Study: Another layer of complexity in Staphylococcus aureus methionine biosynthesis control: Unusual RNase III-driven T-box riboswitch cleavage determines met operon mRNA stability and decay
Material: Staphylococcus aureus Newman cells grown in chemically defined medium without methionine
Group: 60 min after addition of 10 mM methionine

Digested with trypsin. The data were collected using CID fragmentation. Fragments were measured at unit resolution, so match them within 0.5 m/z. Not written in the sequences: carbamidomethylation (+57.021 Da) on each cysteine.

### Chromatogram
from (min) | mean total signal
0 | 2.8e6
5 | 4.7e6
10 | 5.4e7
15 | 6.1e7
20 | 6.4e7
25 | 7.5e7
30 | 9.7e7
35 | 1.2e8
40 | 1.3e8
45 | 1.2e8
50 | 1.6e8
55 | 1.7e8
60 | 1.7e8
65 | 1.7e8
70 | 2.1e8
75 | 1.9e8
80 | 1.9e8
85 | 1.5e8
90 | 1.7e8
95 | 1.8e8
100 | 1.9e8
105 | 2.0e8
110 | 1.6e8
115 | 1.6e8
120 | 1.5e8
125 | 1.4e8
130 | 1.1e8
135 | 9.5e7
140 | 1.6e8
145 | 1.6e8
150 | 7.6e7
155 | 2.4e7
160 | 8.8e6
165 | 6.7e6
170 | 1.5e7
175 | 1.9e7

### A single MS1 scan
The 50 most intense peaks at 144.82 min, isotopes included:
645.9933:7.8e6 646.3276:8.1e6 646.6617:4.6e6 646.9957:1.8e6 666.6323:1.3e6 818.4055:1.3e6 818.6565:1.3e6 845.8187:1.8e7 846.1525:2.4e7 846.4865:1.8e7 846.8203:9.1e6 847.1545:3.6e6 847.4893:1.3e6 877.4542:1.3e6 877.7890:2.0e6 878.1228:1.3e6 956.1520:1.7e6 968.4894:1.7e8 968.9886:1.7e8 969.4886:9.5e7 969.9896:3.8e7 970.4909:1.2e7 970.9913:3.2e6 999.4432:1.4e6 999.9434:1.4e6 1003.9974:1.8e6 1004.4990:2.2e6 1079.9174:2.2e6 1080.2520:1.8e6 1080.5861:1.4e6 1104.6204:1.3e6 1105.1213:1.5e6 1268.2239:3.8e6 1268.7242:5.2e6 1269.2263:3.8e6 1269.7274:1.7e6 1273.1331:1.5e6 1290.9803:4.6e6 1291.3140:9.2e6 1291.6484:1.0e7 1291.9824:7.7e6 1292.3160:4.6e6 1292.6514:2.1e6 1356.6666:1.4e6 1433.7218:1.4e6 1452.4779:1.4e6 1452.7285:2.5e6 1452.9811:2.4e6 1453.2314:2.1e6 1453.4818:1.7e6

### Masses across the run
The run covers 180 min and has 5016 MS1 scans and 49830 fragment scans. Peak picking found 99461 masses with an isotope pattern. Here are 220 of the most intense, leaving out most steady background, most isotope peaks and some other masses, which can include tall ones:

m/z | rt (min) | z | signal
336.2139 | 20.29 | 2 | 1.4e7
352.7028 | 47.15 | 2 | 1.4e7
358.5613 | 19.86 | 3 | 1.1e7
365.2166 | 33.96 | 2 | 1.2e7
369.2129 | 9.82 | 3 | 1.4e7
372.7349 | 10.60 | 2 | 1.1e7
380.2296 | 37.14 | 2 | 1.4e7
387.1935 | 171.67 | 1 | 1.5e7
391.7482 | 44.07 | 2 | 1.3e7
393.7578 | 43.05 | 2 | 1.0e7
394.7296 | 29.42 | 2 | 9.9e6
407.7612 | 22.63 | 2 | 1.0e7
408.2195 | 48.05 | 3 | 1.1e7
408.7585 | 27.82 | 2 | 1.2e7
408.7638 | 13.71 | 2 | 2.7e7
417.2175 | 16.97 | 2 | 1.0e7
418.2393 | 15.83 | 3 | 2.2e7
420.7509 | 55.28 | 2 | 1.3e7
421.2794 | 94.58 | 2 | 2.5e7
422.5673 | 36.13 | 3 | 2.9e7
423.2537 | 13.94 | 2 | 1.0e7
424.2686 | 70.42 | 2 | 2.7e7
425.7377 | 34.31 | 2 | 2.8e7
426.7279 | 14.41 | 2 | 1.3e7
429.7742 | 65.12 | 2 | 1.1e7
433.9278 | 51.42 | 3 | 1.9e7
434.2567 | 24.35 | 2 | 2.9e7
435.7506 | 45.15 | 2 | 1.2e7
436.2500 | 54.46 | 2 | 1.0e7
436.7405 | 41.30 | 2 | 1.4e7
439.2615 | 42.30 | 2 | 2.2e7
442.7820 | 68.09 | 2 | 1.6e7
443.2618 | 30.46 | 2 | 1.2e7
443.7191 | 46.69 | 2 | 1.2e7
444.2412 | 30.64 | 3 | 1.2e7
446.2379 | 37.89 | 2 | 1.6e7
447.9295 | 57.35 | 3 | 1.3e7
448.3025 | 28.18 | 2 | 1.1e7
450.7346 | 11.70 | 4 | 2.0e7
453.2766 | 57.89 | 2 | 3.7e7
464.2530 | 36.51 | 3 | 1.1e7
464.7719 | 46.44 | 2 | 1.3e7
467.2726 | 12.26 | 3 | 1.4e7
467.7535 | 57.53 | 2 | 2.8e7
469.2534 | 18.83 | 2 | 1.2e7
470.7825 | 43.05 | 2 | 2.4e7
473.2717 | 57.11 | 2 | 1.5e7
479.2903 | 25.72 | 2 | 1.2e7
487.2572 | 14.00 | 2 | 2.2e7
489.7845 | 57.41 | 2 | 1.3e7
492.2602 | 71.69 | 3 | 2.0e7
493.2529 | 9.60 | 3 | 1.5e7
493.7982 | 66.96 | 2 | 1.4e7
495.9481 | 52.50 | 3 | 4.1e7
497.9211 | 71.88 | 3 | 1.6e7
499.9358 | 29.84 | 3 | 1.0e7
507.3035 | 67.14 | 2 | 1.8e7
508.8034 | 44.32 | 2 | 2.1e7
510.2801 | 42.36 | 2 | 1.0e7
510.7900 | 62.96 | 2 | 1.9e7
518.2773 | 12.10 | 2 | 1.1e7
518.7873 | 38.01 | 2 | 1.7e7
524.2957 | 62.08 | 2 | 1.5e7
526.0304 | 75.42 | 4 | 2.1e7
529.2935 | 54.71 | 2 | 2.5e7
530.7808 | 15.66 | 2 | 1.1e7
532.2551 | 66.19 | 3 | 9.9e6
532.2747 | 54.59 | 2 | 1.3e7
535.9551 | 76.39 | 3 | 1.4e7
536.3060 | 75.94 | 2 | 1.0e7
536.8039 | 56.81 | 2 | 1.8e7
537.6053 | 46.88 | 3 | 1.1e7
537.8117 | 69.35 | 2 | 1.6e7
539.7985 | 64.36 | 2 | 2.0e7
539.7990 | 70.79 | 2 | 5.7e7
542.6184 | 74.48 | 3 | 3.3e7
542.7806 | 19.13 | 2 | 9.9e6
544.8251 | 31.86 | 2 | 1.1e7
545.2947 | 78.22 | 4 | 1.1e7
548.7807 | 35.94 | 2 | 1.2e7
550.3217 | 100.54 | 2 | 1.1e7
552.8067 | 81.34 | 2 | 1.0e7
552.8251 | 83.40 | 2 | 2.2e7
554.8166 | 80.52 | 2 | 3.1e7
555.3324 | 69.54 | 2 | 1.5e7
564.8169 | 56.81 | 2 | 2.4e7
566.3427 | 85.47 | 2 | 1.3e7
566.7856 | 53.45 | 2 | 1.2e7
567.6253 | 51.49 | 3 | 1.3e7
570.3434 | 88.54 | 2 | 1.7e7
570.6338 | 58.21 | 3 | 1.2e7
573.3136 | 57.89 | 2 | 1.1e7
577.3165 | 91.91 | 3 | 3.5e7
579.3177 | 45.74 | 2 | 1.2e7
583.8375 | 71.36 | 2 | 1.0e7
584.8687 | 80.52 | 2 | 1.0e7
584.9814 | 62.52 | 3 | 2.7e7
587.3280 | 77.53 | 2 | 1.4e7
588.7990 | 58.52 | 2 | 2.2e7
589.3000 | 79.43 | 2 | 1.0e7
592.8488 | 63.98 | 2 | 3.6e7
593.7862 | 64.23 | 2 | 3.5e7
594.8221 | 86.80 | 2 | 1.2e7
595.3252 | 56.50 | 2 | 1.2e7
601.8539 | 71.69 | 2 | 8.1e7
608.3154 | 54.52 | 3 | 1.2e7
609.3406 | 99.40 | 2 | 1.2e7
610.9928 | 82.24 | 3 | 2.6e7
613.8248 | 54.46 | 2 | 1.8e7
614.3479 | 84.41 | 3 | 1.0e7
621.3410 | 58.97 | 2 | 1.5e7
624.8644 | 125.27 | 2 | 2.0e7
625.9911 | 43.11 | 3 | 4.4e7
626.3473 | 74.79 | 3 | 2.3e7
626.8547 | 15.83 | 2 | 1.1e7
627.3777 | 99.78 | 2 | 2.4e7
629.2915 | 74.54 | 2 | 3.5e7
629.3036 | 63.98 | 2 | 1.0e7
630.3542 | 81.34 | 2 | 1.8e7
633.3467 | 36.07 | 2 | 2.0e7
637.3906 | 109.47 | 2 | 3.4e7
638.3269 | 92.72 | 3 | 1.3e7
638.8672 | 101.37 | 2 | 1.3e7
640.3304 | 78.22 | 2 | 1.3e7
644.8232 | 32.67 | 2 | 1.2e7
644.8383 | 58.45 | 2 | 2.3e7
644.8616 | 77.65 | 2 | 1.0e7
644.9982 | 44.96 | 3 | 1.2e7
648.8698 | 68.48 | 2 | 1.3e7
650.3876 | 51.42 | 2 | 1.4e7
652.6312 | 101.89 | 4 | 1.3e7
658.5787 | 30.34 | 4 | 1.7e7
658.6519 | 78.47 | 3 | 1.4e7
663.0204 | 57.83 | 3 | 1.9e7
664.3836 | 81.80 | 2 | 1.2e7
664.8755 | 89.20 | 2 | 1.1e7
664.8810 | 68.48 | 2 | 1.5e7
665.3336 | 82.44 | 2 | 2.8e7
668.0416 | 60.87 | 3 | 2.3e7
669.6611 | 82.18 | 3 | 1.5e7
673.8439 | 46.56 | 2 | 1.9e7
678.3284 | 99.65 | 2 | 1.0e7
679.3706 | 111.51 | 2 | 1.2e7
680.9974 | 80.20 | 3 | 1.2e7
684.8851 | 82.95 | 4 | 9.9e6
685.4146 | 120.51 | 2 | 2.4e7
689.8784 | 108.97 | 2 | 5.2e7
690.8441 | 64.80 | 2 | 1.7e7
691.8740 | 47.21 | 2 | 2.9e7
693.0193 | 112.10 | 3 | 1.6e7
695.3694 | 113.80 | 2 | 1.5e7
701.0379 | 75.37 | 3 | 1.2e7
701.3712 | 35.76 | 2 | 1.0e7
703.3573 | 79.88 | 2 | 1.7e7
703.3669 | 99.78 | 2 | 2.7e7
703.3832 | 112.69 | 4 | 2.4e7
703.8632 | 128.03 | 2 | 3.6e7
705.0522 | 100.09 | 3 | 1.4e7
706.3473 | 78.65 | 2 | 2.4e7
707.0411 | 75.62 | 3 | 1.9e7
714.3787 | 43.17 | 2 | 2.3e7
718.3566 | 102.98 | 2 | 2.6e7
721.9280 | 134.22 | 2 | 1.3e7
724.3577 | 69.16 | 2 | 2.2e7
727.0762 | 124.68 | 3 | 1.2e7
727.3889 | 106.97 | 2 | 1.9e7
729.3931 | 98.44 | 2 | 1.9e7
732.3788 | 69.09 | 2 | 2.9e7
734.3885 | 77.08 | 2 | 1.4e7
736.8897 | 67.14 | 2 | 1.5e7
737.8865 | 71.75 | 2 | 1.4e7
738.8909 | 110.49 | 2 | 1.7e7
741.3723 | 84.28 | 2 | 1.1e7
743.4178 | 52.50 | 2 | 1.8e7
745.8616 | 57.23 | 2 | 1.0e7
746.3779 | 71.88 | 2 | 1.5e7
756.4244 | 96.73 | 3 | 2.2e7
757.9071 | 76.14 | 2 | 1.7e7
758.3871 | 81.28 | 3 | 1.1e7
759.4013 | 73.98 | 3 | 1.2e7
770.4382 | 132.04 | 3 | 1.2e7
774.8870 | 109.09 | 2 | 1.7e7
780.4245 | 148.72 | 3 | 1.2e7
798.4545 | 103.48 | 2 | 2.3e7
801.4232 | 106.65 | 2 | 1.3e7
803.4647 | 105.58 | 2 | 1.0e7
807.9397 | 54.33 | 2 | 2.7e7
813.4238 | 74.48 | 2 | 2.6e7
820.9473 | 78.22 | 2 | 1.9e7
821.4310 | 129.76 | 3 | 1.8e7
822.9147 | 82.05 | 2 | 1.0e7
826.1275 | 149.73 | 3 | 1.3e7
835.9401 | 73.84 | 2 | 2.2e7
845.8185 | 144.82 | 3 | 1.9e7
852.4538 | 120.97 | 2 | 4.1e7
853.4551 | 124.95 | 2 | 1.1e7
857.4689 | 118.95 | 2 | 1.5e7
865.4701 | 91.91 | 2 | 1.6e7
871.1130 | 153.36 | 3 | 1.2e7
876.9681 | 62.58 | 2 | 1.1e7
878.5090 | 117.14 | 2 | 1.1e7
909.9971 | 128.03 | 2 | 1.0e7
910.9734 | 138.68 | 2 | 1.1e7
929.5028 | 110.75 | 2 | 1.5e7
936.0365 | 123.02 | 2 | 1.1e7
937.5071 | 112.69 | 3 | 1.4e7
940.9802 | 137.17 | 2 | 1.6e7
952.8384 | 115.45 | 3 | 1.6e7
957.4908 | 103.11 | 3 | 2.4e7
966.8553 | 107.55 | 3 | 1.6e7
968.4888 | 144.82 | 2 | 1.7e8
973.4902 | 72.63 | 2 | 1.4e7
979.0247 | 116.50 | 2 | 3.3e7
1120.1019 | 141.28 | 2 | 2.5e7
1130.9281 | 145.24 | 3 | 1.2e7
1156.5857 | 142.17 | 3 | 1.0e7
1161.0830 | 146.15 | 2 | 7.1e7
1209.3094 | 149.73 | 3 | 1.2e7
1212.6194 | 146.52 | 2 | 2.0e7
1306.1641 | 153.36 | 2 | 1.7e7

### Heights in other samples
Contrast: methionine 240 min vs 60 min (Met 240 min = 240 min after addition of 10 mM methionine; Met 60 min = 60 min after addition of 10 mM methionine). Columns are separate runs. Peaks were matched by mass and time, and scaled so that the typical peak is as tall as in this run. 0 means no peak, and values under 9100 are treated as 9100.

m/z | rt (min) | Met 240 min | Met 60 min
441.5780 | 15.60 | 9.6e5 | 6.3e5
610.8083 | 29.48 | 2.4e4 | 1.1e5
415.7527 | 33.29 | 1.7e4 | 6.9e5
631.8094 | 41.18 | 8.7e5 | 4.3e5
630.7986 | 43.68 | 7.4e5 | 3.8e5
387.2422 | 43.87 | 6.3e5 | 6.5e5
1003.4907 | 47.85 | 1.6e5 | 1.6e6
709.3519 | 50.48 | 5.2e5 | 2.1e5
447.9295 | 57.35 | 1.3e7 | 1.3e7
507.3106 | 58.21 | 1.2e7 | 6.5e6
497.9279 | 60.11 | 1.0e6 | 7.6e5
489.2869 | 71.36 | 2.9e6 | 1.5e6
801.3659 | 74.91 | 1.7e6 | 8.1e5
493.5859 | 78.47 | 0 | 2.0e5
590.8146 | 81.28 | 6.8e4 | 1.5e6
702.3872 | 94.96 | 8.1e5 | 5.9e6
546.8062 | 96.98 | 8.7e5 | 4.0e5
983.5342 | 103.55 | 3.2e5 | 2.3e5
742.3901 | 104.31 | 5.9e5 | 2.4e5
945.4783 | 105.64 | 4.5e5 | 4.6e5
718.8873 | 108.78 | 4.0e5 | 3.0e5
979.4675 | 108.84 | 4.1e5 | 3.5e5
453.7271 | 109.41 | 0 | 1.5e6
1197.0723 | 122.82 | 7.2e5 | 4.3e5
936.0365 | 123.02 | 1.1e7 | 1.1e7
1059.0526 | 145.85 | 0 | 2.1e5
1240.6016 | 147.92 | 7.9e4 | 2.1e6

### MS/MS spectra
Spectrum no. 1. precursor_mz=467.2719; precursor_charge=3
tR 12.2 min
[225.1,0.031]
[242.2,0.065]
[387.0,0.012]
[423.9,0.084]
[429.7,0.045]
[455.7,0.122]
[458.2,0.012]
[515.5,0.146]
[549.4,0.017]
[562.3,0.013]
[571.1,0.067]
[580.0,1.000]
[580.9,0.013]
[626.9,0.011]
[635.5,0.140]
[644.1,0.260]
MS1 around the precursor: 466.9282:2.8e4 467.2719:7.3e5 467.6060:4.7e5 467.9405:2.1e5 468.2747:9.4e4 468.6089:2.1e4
Leading candidate: IQETRPLSATKR - confident
Protein: Small ribosomal subunit protein uS17 (rpsQ, A6QJ83)
Fragment assignments:
225.1: b2-NH3
242.2: b2
429.7: y11+++
455.7: y8-H2O++
515.5: y9++
571.1: y10-H2O++
580.0: y10++
644.1: y11++

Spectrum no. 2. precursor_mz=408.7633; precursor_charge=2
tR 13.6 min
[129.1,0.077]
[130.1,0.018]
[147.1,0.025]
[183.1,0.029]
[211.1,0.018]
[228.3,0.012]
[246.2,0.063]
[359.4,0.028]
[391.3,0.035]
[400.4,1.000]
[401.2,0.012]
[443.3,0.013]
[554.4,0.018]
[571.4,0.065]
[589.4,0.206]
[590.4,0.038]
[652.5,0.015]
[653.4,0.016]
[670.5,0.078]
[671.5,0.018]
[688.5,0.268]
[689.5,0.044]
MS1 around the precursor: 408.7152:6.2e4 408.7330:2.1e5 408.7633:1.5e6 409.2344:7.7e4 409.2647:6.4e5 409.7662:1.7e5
Leading candidate: KVTELVK - confident
Protein: Alkaline shock protein 23 (asp23, P0A0P8)
Fragment assignments:
129.1: y1-H2O
147.1: y1
246.2: y2
359.4: y3
554.4: b5-NH3
589.4: y5
590.4: y5 isotope
653.4: b6-NH3
688.5: y6
689.5: y6 isotope

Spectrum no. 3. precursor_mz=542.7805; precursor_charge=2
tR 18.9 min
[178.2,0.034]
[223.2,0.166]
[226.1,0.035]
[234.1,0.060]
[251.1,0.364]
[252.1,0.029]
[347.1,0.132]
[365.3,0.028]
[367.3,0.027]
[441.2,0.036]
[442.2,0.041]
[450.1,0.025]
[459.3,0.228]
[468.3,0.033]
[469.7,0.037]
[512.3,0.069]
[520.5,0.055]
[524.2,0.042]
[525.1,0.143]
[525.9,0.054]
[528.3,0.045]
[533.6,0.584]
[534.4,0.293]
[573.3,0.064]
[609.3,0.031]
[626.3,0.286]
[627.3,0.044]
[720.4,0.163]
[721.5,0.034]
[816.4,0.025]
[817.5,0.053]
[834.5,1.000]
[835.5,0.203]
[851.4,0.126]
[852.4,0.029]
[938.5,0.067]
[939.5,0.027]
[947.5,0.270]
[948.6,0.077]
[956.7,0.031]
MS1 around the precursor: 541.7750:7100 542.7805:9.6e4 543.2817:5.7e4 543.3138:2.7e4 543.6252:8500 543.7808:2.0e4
Leading candidate: HLNFNPQSK - confident
Protein: Transketolase (tkt, P66962)
Fragment assignments:
223.2: a2
234.1: y2
251.1: b2
347.1: b3-H2O
365.3: b3
441.2: y4-H2O
442.2: y4-NH3
459.3: y4
512.3: b4
533.6: parent-H2O++
573.3: y5
609.3: b5-NH3
626.3: b5
627.3: b5 isotope
720.4: y6
721.5: y6 isotope
816.4: y7-H2O
834.5: y7
835.5: y7 isotope
851.4: b7
852.4: b7 isotope
938.5: b8
939.5: b8 isotope
947.5: y8
948.6: y8 isotope

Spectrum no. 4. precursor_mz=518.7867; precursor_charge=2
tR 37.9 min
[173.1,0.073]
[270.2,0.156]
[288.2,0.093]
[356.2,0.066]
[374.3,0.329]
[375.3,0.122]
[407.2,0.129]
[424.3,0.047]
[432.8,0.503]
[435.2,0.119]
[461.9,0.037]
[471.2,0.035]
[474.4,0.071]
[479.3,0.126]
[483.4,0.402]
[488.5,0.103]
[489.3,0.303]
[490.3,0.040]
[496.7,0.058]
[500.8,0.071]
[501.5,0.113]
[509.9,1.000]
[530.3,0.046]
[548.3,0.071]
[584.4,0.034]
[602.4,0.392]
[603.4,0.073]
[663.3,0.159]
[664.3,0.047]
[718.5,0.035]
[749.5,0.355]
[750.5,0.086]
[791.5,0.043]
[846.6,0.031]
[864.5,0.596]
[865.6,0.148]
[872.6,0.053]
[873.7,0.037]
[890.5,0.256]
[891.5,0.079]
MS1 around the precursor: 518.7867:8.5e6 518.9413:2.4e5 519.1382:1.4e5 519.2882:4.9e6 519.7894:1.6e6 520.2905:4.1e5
Leading candidate: ATDFIDKVK - confident
Protein: UPF0337 protein SAV0840 (SAV0840, Q99VG5)
Fragment assignments:
173.1: b2
270.2: b3-H2O
288.2: b3
356.2: y3-H2O
374.3: y3
407.2: a4
432.8: y7++
435.2: b4
471.2: y4-H2O
483.4: y8++
489.3: y4
490.3: y4 isotope
509.9: parent-H2O++
530.3: b5-H2O
548.3: b5
584.4: y5-H2O
602.4: y5
603.4: y5 isotope
663.3: b6
664.3: b6 isotope
749.5: y6
750.5: y6 isotope
791.5: b7
864.5: y7
865.6: y7 isotope
872.6: b8-H2O
873.7: b8-H2O isotope
890.5: b8
891.5: b8 isotope

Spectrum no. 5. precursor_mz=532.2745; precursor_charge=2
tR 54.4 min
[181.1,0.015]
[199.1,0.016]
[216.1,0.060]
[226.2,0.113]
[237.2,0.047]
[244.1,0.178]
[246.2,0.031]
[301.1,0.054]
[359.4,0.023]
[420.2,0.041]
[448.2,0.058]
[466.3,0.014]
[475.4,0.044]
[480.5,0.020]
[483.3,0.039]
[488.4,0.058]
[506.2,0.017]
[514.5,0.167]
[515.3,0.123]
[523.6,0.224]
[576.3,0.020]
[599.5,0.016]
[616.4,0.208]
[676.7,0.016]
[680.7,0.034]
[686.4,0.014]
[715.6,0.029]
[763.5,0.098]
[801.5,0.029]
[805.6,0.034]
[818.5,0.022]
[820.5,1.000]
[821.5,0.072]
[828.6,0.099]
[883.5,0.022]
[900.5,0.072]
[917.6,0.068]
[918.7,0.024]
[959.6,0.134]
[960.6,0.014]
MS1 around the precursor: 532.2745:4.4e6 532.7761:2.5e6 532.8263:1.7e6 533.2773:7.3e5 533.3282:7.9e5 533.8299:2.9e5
Leading candidate: NEGFQELVK - confident
Protein: Elongation factor Ts (tsf, P64054)
Fragment assignments:
216.1: a2
226.2: b2-H2O
244.1: b2
246.2: y2
301.1: b3
359.4: y3
420.2: a4
448.2: b4
475.4: y8++
488.4: y4
523.6: parent-H2O++
576.3: b5
616.4: y5
763.5: y6
801.5: b7-NH3
818.5: b7
820.5: y7
821.5: y7 isotope
900.5: b8-NH3
917.6: b8
918.7: b8 isotope

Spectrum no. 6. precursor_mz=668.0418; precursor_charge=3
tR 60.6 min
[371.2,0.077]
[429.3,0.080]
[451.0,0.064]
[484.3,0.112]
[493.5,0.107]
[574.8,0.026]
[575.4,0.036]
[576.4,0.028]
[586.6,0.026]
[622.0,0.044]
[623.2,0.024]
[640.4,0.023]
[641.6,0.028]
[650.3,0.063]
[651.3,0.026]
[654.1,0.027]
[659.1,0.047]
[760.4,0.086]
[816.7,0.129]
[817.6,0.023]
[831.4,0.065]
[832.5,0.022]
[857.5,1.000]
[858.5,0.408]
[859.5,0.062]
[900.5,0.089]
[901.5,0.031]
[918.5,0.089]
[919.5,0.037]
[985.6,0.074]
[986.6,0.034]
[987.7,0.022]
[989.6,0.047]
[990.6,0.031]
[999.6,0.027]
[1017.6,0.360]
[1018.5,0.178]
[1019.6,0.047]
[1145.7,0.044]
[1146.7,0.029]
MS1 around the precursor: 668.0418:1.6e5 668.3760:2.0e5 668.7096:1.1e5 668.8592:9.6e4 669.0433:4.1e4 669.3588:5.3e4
Leading candidate: RVDIPSYSVKPGQTISVR - confident
Protein: Small ribosomal subunit protein uS4 (rpsD, A6QHQ3)
Fragment assignments:
371.2: b3
429.3: y8++
484.3: b4
493.5: y9++
575.4: y5
586.6: y11++
622.0: b11++
640.4: a6
760.4: y7
816.7: y15++
831.4: b7
832.5: b7 isotope
857.5: y8
858.5: y8 isotope
900.5: b8-H2O
918.5: b8
919.5: b8 isotope
985.6: y9
986.6: y9 isotope
999.6: b9-H2O
1017.6: b9
1018.5: b9 isotope
1145.7: b10
1146.7: b10 isotope

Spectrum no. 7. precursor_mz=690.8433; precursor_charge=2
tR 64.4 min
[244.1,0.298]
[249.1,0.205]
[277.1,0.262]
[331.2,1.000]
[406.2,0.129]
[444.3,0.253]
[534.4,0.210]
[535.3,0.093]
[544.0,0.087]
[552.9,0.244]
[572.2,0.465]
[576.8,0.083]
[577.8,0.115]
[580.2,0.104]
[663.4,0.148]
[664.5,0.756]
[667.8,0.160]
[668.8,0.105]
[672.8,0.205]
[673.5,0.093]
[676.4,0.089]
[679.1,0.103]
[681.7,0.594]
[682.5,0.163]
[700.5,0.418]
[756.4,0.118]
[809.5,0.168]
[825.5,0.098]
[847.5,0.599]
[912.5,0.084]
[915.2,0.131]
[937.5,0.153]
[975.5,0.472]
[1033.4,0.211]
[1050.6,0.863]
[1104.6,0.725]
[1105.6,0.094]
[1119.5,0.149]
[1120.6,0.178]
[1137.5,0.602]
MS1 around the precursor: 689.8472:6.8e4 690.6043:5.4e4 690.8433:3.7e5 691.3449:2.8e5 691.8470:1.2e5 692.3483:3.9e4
Leading candidate: FEEQFQQLSPK - confident
Protein: Type VII secretion system extracellular protein A (esxA, P0C046)
Fragment assignments:
244.1: y2
249.1: a2
277.1: b2
331.2: y3
406.2: b3
444.3: y4
534.4: b4
535.3: b4 isotope
544.0: y9-H2O++
552.9: y9++
572.2: y5
663.4: b5-H2O
681.7: parent-H2O++
700.5: y6
809.5: b6
847.5: y7
937.5: b7
975.5: y8
1033.4: b8-NH3
1050.6: b8
1104.6: y9
1105.6: y9 isotope
1119.5: b9-H2O
1120.6: b9-NH3
1137.5: b9

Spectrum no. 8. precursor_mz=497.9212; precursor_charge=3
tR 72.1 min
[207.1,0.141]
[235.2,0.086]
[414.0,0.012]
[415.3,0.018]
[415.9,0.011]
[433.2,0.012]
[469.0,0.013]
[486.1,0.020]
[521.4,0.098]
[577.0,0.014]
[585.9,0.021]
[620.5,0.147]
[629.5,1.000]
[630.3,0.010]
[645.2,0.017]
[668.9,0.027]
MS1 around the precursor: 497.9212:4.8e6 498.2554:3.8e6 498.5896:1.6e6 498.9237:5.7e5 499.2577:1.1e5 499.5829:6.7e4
Leading candidate: SFSEPDASKLPWK - probable
Protein: Glyceraldehyde-3-phosphate dehydrogenase (gapA, P0A038)
Fragment assignments:
207.1: a2
235.2: b2
521.4: y9++
585.9: y10++
620.5: y11-H2O++
629.5: y11++

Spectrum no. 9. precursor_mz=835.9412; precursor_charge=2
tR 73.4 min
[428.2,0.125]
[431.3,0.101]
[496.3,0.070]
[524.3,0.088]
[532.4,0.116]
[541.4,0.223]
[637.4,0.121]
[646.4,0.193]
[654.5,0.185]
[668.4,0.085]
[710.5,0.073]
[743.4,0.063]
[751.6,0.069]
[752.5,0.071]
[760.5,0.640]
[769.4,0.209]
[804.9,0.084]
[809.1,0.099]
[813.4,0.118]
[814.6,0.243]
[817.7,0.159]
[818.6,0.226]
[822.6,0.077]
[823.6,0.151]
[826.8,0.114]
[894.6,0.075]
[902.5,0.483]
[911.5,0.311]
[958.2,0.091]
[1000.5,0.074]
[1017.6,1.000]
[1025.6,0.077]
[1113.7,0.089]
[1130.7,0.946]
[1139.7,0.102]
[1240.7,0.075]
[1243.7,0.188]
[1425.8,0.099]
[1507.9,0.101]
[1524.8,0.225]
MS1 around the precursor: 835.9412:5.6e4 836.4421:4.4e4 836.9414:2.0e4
Leading candidate: LANEILDAANNTGGAVK - confident
Protein: Small ribosomal subunit protein uS7 (rpsG, A6QEJ8)
Fragment assignments:
428.2: b4
431.3: y5
524.3: b5-NH3
532.4: y6
541.4: b5
637.4: b6-NH3
646.4: y7
654.5: b6
743.4: y8-NH3
751.6: b7-H2O
752.5: b7-NH3
760.5: y8
769.4: b7
822.6: b8-H2O
823.6: b8-NH3
826.8: parent-H2O++
894.6: b9-NH3
902.5: y10
911.5: b9
1000.5: y11-NH3
1017.6: y11
1025.6: b10
1130.7: y12
1139.7: b11
1240.7: b12
1243.7: y13
1425.8: b15
1524.8: b16

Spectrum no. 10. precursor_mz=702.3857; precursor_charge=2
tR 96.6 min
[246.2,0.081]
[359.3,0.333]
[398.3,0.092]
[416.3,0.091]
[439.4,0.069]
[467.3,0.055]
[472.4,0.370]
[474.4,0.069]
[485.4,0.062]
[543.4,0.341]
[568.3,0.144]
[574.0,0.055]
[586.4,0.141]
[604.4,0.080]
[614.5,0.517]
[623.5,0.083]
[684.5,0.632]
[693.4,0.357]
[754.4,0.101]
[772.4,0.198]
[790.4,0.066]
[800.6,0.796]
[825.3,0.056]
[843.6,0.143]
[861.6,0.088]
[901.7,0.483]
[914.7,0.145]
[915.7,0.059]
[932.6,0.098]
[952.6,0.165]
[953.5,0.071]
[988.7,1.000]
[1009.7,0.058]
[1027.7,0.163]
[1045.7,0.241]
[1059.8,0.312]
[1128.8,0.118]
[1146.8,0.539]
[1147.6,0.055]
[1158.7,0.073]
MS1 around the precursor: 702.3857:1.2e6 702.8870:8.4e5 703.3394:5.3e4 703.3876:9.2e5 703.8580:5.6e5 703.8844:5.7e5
Leading candidate: TGVSASTWAAIIAR - confident
Protein: Probable transglycosylase IsaA (isaA, A6QK59)
Fragment assignments:
246.2: y2
359.3: y3
398.3: b5-H2O
416.3: b5
472.4: y4
485.4: b6-H2O
543.4: y5
574.0: y11++
586.4: b7-H2O
604.4: b7
614.5: y6
623.5: y12++
693.4: parent-H2O++
772.4: b8-H2O
790.4: b8
800.6: y7
843.6: b9-H2O
861.6: b9
901.7: y8
914.7: b10-H2O
915.7: b10-H2O isotope
932.6: b10
988.7: y9
1027.7: b11-H2O
1045.7: b11
1059.8: y10
1146.8: y11
1147.6: y11 isotope
1158.7: b12

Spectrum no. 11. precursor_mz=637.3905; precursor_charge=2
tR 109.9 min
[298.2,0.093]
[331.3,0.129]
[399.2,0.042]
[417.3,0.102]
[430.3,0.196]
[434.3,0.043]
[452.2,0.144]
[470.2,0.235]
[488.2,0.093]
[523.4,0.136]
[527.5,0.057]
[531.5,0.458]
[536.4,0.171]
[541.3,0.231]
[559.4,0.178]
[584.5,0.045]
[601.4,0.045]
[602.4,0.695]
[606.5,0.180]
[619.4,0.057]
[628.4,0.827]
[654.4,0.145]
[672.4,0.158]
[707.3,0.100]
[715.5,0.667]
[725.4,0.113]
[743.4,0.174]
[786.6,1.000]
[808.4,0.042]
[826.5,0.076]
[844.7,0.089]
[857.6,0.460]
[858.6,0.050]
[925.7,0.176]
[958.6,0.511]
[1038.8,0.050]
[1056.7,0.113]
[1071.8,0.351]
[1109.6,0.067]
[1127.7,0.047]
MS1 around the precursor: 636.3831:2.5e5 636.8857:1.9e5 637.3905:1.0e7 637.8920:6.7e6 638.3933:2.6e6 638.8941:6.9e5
Leading candidate: TTLTAAIATVLAK - confident
Protein: Elongation factor Tu (tuf, A6QEK0)
Fragment assignments:
298.2: b3-H2O
331.3: y3
399.2: b4-H2O
417.3: b4
430.3: y4
470.2: b5-H2O
488.2: b5
527.5: y11-H2O++
531.5: y5
536.4: y11++
541.3: b6-H2O
559.4: b6
584.5: y6-H2O
602.4: y6
628.4: parent-H2O++
654.4: b7-H2O
672.4: b7
715.5: y7
725.4: b8-H2O
743.4: b8
786.6: y8
826.5: b9-H2O
844.7: b9
857.6: y9
858.6: y9 isotope
925.7: b10-H2O
958.6: y10
1038.8: b11-H2O
1056.7: b11
1071.8: y11
1109.6: b12-H2O
1127.7: b12

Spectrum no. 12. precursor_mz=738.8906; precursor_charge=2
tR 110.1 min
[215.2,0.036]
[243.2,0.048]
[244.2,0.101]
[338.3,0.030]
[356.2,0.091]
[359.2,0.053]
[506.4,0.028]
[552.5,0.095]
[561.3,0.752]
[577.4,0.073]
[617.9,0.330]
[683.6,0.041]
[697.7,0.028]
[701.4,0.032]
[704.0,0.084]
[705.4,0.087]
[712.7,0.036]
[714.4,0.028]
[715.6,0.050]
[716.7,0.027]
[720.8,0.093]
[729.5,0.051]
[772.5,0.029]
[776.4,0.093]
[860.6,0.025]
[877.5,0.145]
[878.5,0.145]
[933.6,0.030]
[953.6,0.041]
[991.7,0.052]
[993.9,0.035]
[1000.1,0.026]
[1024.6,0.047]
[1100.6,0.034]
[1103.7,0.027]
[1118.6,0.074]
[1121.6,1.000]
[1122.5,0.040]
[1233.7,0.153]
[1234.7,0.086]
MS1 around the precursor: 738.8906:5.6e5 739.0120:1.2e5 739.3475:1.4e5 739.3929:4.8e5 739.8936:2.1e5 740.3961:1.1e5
Leading candidate: EILPFTAQAFDPK - confident
Protein: Alkyl hydroperoxide reductase C (ahpC, P0A0B5)
Fragment assignments:
215.2: a2
243.2: b2
244.2: y2
338.3: b3-H2O
356.2: b3
359.2: y3
506.4: y4
552.5: y10-H2O++
561.3: y10++
577.4: y5
617.9: y11++
701.4: b6
705.4: y6
772.5: b7
776.4: y7
860.6: y8-NH3
877.5: y8
953.6: b9-H2O
1024.6: y9
1100.6: b10-H2O
1103.7: y10-H2O
1118.6: b10
1121.6: y10
1122.5: y10 isotope
1233.7: b11
1234.7: y11

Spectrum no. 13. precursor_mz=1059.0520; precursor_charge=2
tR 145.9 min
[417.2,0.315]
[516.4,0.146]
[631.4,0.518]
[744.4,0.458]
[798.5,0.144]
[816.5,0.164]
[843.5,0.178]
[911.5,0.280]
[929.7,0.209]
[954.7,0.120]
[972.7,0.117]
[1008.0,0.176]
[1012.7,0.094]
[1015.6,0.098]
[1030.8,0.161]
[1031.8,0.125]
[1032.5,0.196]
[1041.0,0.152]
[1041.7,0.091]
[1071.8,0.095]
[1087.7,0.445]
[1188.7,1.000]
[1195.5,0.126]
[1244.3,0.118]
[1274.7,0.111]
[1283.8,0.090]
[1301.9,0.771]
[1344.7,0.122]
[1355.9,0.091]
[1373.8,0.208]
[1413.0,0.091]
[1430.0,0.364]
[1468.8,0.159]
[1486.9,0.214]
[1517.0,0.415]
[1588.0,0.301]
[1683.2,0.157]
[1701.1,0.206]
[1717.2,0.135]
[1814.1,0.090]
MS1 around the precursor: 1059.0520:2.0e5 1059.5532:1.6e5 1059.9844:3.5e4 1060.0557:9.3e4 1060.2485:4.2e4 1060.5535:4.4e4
Leading candidate: ISSIEASQLTDEVIDVLER - confident
Protein: Threonylcarbamoyladenosine tRNA methylthiotransferase MtaB (NWMN_1479, A0A0H3K8E8)
Fragment assignments:
417.2: y3
516.4: y4
631.4: y5
744.4: y6
798.5: b8-H2O
816.5: b8
843.5: y7
911.5: b9-H2O
929.7: b9
954.7: y8-H2O
972.7: y8
1012.7: b10-H2O
1030.8: b10
1031.8: b10 isotope
1087.7: y9
1188.7: y10
1274.7: b12
1283.8: y11-H2O
1301.9: y11
1355.9: b13-H2O
1373.8: b13
1413.0: y12-NH3
1430.0: y12
1468.8: b14-H2O
1486.9: b14
1517.0: y13
1588.0: y14
1683.2: b16-H2O
1701.1: b16
1717.2: y15
1814.1: b17

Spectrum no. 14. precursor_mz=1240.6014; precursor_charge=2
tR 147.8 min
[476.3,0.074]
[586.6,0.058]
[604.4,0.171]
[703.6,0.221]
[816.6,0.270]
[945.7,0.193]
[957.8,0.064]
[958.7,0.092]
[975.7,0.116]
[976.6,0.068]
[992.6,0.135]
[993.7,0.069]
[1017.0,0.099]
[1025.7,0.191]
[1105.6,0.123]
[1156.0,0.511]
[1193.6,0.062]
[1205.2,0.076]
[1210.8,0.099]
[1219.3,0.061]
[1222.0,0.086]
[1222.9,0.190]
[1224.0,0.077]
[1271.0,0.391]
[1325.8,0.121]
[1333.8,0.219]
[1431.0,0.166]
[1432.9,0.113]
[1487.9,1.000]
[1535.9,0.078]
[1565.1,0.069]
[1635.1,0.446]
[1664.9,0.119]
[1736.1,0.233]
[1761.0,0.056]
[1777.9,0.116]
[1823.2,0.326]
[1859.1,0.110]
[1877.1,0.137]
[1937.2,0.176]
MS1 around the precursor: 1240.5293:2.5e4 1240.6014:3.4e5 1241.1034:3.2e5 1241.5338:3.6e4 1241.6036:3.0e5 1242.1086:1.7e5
Leading candidate: DSEVLNSTFGCDPLEIVQTISR - confident
Protein: Uncharacterized protein (NWMN_1739, A0A0H3KDJ8)
Fragment assignments:
476.3: y4
586.6: y5-H2O
604.4: y5
703.6: y6
816.6: y7
945.7: y8
975.7: b9-H2O
1025.7: y18++
1156.0: y10
1193.6: b11-NH3
1210.8: b11
1271.0: y11
1325.8: b12
1431.0: y12
1487.9: y13
1535.9: b14
1635.1: y14
1664.9: b15
1736.1: y15
1761.0: b16-NH3
1777.9: b16
1823.2: y16
1859.1: b17-H2O
1877.1: b17
1937.2: y17

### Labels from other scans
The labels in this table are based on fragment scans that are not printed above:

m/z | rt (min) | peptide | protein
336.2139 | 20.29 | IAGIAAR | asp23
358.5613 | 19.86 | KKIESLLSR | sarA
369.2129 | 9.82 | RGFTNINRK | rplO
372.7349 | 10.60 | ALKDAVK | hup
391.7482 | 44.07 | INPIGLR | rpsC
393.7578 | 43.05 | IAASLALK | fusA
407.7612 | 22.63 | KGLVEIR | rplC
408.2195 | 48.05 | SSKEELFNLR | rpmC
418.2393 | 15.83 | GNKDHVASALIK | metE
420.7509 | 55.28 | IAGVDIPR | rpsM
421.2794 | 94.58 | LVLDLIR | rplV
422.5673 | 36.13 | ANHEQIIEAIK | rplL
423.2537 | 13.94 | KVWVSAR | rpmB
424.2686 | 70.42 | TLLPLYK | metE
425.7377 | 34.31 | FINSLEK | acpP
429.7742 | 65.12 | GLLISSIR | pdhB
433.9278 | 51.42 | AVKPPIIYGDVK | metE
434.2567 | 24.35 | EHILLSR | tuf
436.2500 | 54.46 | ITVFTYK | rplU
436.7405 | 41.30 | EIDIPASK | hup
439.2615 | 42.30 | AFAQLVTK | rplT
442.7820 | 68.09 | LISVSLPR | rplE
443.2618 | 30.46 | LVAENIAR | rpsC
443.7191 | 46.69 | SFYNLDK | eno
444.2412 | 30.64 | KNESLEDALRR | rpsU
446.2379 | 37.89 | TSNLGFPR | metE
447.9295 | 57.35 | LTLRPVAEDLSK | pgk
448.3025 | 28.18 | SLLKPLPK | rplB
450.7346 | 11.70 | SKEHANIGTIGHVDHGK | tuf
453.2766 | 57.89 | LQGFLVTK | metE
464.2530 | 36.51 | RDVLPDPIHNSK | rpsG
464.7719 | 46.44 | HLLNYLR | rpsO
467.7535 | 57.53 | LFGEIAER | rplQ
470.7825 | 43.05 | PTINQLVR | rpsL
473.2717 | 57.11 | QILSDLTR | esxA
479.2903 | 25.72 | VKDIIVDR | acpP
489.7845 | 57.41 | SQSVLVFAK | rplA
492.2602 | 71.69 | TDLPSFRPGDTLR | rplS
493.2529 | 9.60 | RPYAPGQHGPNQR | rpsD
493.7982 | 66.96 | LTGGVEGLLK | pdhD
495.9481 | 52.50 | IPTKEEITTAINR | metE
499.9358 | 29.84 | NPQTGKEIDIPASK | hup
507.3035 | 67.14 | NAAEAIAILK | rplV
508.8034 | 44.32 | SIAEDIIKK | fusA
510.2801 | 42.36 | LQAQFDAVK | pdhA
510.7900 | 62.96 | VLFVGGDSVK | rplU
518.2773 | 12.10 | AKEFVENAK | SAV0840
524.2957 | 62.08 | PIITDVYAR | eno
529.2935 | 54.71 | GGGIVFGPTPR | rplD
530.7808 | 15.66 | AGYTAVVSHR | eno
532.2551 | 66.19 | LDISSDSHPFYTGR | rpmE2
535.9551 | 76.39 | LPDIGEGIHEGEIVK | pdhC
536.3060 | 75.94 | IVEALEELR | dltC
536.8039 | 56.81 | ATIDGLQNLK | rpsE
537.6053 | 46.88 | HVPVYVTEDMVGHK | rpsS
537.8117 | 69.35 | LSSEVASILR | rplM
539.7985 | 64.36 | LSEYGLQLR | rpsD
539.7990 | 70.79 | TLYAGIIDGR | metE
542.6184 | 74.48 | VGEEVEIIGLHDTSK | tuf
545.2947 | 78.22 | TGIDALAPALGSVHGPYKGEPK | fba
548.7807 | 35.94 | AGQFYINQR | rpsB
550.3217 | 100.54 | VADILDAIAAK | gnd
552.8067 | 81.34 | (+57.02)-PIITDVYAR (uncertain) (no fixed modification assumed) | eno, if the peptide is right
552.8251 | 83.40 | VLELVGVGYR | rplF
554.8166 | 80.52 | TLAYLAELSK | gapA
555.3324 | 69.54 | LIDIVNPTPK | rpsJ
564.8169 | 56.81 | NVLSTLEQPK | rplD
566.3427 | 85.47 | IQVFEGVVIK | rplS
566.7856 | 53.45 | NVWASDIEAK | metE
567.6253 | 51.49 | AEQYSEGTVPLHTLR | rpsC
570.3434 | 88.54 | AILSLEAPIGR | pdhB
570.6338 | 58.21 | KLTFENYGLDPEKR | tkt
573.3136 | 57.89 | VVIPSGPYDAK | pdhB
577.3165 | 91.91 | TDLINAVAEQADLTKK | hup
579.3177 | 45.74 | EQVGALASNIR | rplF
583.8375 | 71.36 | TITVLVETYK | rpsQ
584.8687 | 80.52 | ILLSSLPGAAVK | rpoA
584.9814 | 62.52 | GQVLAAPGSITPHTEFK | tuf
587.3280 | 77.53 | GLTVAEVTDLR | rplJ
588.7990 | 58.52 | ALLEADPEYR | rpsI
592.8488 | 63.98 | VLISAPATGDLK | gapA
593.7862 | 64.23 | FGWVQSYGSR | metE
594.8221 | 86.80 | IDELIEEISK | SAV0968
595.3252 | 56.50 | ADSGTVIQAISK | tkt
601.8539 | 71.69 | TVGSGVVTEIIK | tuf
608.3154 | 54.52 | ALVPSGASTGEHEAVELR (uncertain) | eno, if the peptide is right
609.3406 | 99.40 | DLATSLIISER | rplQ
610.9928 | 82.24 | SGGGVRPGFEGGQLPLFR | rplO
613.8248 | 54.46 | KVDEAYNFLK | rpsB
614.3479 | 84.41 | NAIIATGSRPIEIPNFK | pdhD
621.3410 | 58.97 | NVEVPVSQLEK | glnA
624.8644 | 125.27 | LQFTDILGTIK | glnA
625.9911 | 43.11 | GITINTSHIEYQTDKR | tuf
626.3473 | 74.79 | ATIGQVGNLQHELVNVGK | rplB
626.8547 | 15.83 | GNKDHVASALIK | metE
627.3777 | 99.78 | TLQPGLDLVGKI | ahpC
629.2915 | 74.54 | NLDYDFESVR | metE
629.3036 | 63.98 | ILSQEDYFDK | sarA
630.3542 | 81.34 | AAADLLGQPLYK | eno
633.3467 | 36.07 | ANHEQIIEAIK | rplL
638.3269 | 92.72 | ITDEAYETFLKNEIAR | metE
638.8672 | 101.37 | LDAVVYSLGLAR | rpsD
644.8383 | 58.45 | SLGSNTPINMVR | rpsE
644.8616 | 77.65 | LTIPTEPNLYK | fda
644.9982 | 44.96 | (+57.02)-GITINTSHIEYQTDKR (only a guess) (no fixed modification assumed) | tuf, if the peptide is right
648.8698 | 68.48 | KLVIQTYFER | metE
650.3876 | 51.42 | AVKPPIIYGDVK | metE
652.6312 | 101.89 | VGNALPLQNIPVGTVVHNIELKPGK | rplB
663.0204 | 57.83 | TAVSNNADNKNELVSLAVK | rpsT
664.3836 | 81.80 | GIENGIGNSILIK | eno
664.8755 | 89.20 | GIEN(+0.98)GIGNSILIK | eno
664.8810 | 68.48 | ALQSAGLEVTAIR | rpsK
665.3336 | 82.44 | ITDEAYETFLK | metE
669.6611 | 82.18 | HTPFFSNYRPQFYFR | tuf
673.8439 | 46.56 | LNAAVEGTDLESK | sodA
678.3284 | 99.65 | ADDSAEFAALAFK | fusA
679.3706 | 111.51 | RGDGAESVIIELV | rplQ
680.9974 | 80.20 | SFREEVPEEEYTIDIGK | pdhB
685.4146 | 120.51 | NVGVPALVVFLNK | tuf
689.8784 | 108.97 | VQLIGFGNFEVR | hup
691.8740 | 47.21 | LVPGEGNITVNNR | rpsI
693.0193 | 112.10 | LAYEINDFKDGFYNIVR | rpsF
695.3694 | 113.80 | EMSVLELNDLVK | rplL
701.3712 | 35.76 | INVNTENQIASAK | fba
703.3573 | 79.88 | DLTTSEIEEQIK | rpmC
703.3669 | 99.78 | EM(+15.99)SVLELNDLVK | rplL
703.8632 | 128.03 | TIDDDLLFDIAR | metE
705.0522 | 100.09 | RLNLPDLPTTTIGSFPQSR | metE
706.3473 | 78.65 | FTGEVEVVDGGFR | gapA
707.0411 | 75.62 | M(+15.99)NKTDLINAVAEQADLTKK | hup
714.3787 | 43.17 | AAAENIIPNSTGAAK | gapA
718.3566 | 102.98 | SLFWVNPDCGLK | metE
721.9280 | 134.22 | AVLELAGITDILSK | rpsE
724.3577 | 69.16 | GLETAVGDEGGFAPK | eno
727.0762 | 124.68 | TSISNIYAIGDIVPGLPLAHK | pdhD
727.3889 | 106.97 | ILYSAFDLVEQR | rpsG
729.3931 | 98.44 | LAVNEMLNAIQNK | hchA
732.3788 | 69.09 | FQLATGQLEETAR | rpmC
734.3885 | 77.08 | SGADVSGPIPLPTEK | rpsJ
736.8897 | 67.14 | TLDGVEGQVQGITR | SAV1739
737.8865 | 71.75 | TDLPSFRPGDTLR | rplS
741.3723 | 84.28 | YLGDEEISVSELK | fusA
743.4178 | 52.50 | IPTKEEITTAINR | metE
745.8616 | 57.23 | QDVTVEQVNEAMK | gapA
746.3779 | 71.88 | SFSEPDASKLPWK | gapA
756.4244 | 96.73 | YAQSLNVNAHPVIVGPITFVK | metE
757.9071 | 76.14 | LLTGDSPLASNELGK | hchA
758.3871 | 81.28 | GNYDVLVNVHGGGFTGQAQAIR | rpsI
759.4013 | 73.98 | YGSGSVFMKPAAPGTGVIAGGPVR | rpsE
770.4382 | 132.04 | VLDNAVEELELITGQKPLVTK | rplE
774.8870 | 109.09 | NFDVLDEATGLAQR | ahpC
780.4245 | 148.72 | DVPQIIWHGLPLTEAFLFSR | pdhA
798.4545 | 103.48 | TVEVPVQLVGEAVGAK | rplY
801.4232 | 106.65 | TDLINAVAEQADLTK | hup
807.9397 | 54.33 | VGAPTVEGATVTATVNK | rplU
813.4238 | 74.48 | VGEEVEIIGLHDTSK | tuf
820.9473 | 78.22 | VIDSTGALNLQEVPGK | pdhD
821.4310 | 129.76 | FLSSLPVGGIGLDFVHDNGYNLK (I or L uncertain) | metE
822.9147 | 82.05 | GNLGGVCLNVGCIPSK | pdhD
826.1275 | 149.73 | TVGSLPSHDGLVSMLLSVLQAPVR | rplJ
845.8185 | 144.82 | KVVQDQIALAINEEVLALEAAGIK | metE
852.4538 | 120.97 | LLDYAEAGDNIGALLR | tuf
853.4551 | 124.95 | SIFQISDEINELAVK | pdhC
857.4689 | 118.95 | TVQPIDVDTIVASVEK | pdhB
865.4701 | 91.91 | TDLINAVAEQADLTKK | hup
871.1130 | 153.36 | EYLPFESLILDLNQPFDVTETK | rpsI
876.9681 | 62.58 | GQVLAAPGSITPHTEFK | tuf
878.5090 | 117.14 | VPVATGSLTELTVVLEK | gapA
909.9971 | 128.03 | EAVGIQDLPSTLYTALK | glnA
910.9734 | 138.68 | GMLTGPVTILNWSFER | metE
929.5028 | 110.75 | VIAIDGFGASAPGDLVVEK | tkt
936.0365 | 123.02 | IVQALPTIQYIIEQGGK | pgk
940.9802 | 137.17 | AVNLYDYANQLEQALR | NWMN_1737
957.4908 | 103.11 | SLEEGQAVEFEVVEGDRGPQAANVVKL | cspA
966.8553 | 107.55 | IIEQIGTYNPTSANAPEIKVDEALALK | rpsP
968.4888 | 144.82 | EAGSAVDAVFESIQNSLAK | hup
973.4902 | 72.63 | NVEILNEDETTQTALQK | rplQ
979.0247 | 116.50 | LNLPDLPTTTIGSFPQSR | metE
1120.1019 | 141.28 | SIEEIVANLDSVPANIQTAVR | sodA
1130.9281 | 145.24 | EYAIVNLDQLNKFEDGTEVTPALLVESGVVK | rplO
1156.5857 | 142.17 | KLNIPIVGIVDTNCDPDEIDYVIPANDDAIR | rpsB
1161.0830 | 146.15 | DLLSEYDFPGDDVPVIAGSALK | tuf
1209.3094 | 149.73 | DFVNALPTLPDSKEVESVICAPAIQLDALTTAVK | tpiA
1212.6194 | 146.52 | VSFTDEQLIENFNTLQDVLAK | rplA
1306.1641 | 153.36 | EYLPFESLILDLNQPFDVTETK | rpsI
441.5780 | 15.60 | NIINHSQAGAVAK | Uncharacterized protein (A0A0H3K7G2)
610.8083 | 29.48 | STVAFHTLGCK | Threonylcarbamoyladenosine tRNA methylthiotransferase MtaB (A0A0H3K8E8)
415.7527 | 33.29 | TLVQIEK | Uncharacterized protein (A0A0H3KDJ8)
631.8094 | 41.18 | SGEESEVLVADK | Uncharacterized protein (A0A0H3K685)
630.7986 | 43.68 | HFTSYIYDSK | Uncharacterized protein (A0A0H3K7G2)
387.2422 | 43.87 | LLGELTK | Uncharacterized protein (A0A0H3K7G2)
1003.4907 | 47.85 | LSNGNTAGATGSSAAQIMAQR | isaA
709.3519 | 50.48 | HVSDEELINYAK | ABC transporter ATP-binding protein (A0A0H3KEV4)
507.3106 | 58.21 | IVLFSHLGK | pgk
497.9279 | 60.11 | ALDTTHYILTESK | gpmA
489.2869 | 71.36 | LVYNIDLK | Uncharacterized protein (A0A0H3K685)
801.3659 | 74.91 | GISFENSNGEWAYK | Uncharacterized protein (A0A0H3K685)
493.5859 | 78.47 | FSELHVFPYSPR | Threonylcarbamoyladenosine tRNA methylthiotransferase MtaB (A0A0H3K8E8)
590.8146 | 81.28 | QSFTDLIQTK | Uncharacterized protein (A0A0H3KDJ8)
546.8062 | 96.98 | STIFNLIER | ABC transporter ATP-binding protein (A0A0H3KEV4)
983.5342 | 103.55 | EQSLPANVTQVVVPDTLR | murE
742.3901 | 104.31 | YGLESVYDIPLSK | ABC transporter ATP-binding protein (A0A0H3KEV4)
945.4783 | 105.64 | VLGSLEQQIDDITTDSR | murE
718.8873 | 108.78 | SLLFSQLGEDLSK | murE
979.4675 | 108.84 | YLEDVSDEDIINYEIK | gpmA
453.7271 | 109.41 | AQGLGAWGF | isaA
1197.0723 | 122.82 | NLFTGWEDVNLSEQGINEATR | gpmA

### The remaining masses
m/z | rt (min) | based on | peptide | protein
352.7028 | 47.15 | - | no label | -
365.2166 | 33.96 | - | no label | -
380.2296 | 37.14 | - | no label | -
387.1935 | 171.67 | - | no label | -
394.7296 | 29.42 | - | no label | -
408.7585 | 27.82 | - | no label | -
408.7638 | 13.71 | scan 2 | KVTELVK | asp23
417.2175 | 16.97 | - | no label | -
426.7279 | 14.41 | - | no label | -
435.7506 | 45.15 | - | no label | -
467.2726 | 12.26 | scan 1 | IQETRPLSATKR | rpsQ
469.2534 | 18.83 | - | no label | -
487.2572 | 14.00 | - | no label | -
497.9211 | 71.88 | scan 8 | SFSEPDASKLPWK | gapA
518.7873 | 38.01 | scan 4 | ATDFIDKVK | SAV0840
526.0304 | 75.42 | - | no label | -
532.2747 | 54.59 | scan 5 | NEGFQELVK | tsf
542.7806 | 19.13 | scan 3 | HLNFNPQSK | tkt
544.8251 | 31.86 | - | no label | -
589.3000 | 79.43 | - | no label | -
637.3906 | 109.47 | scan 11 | TTLTAAIATVLAK | tuf
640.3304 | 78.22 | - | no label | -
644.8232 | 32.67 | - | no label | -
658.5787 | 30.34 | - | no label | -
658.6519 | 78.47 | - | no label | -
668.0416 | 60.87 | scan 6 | RVDIPSYSVKPGQTISVR | rpsD
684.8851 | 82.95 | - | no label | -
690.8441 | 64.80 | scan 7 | FEEQFQQLSPK | esxA
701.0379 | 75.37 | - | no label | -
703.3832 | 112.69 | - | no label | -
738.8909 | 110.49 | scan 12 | EILPFTAQAFDPK | ahpC
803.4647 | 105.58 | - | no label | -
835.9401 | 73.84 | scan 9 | LANEILDAANNTGGAVK | rpsG
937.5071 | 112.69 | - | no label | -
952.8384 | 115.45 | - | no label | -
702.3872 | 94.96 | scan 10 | TGVSASTWAAIIAR | isaA
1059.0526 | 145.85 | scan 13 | ISSIEASQLTDEVIDVLER | Threonylcarbamoyladenosine tRNA methylthiotransferase MtaB (A0A0H3K8E8)
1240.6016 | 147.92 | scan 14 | DSEVLNSTFGCDPLEIVQTISR | Uncharacterized protein (A0A0H3KDJ8)

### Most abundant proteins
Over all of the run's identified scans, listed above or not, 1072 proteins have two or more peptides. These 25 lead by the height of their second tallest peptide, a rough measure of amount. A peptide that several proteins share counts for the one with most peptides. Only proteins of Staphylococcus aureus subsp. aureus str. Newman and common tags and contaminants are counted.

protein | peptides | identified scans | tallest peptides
Elongation factor Tu (tuf, A6QEK0) | 51 | 234 | 8.1e7 7.1e7 4.4e7
DNA-binding protein HU (hup, Q99U17) | 23 | 161 | 1.7e8 5.2e7 3.5e7
5-methyltetrahydropteroyltriglutamate--homocysteine methyltransferase (metE, A6QE38) | 75 | 431 | 5.7e7 4.3e7 4.1e7
Glyceraldehyde-3-phosphate dehydrogenase (gapA, P0A038) | 34 | 260 | 3.6e7 3.1e7 2.4e7
Alkaline shock protein 23 (asp23, P0A0P8) | 16 | 171 | 4.1e7 2.8e7 2.7e7
Large ribosomal subunit protein bL12 (rplL, A6QEJ2) | 20 | 101 | 2.9e7 2.7e7 8.1e6
Large ribosomal subunit protein uL4 (rplD, A6QJ91) | 15 | 120 | 2.5e7 2.4e7 5.8e6
Small ribosomal subunit protein uS9 (rpsI, A6QJ59) | 10 | 48 | 2.9e7 2.2e7 1.7e7
Small ribosomal subunit protein uS4 (rpsD, A6QHQ3) | 21 | 103 | 2.3e7 2.0e7 1.5e7
Superoxide dismutase [Mn/Fe] 1 (sodA, P0A0J1) | 21 | 113 | 2.5e7 1.9e7 8.2e6
Small ribosomal subunit protein uS7 (rpsG, A6QEJ8) | 16 | 71 | 2.2e7 1.9e7 1.1e7
Large ribosomal subunit protein bL21 (rplU, A6QHI9) | 15 | 67 | 2.7e7 1.9e7 1.0e7
Enolase (eno, A6QF85) | 28 | 212 | 2.2e7 1.8e7 1.5e7
Small ribosomal subunit protein uS5 (rpsE, P66578) | 19 | 78 | 2.3e7 1.8e7 1.3e7
Large ribosomal subunit protein uL22 (rplV, A6QJ87) | 8 | 62 | 2.5e7 1.8e7 7.7e6
Alkyl hydroperoxide reductase C (ahpC, P0A0B5) | 18 | 70 | 2.4e7 1.7e7 1.7e7
Protein/nucleic acid deglycase HchA (hchA, A6QEK3) | 20 | 69 | 1.9e7 1.7e7 7.7e6
Large ribosomal subunit protein uL29 (rpmC, P66172) | 6 | 19 | 2.9e7 1.7e7 1.1e7
Glutamine synthetase (glnA, P0A040) | 44 | 137 | 2.0e7 1.5e7 1.0e7
Pyruvate dehydrogenase E1 component subunit beta (pdhB, P0A0A3) | 22 | 88 | 1.7e7 1.5e7 1.2e7
Type VII secretion system extracellular protein A (esxA, P0C046) | 11 | 33 | 1.7e7 1.5e7 8.8e6
Dihydrolipoyl dehydrogenase (pdhD, P0A0E8) | 32 | 135 | 1.9e7 1.4e7 1.2e7
Large ribosomal subunit protein uL15 (rplO, A6QJ73) | 18 | 68 | 2.6e7 1.4e7 1.2e7
Large ribosomal subunit protein bL17 (rplQ, A6QJ65) | 6 | 26 | 2.8e7 1.4e7 1.2e7
Small ribosomal subunit protein uS10 (rpsJ, A6QJ93) | 9 | 17 | 1.5e7 1.4e7 7.4e6

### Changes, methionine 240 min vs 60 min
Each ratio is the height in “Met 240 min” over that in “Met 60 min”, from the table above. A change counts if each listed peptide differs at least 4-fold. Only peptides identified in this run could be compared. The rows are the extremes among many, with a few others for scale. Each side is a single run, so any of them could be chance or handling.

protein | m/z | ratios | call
ABC transporter ATP-binding protein (NWMN_0613, A0A0H3KEV4) | 546.8062, 742.3901, 709.3519 | 2.2, 2.5, 2.5 | no clear change
Uncharacterized protein (NWMN_0364, A0A0H3K685) | 489.2869, 801.3659, 631.8094 | 1.9, 2.1, 2.02 | no clear change
Uncharacterized protein (NWMN_0993, A0A0H3K7G2) | 387.2422, 441.5780, 630.7986 | 0.97, 1.52, 1.9 | no clear change
UDP-N-acetylmuramoyl-L-alanyl-D-glutamate--L-lysine ligase (murE, P65479) | 945.4783, 718.8873, 983.5342 | 0.98, 1.3, 1.4 | no clear change
2,3-bisphosphoglycerate-dependent phosphoglycerate mutase (gpmA, A6QJQ5) | 497.9279, 1197.0723, 979.4675 | 1.3, 1.7, 1.2 | no clear change
Phosphoglycerate kinase (pgk, A6QF82) | 447.9295, 936.0365, 507.3106 | 1, 1, 1.8 | no clear change
Probable transglycosylase IsaA (isaA, A6QK59) | 702.3872, 1003.4907, 453.7271 | 0.14, 0.1, under 0.0061 | lower in Met 240 min
Threonylcarbamoyladenosine tRNA methylthiotransferase MtaB (NWMN_1479, A0A0H3K8E8) | 1059.0526, 493.5859, 610.8083 | under 0.043, under 0.045, 0.22 | lower in Met 240 min
Uncharacterized protein (NWMN_1739, A0A0H3KDJ8) | 1240.6016, 590.8146, 415.7527 | 0.038, 0.045, 0.025 | lower in Met 240 min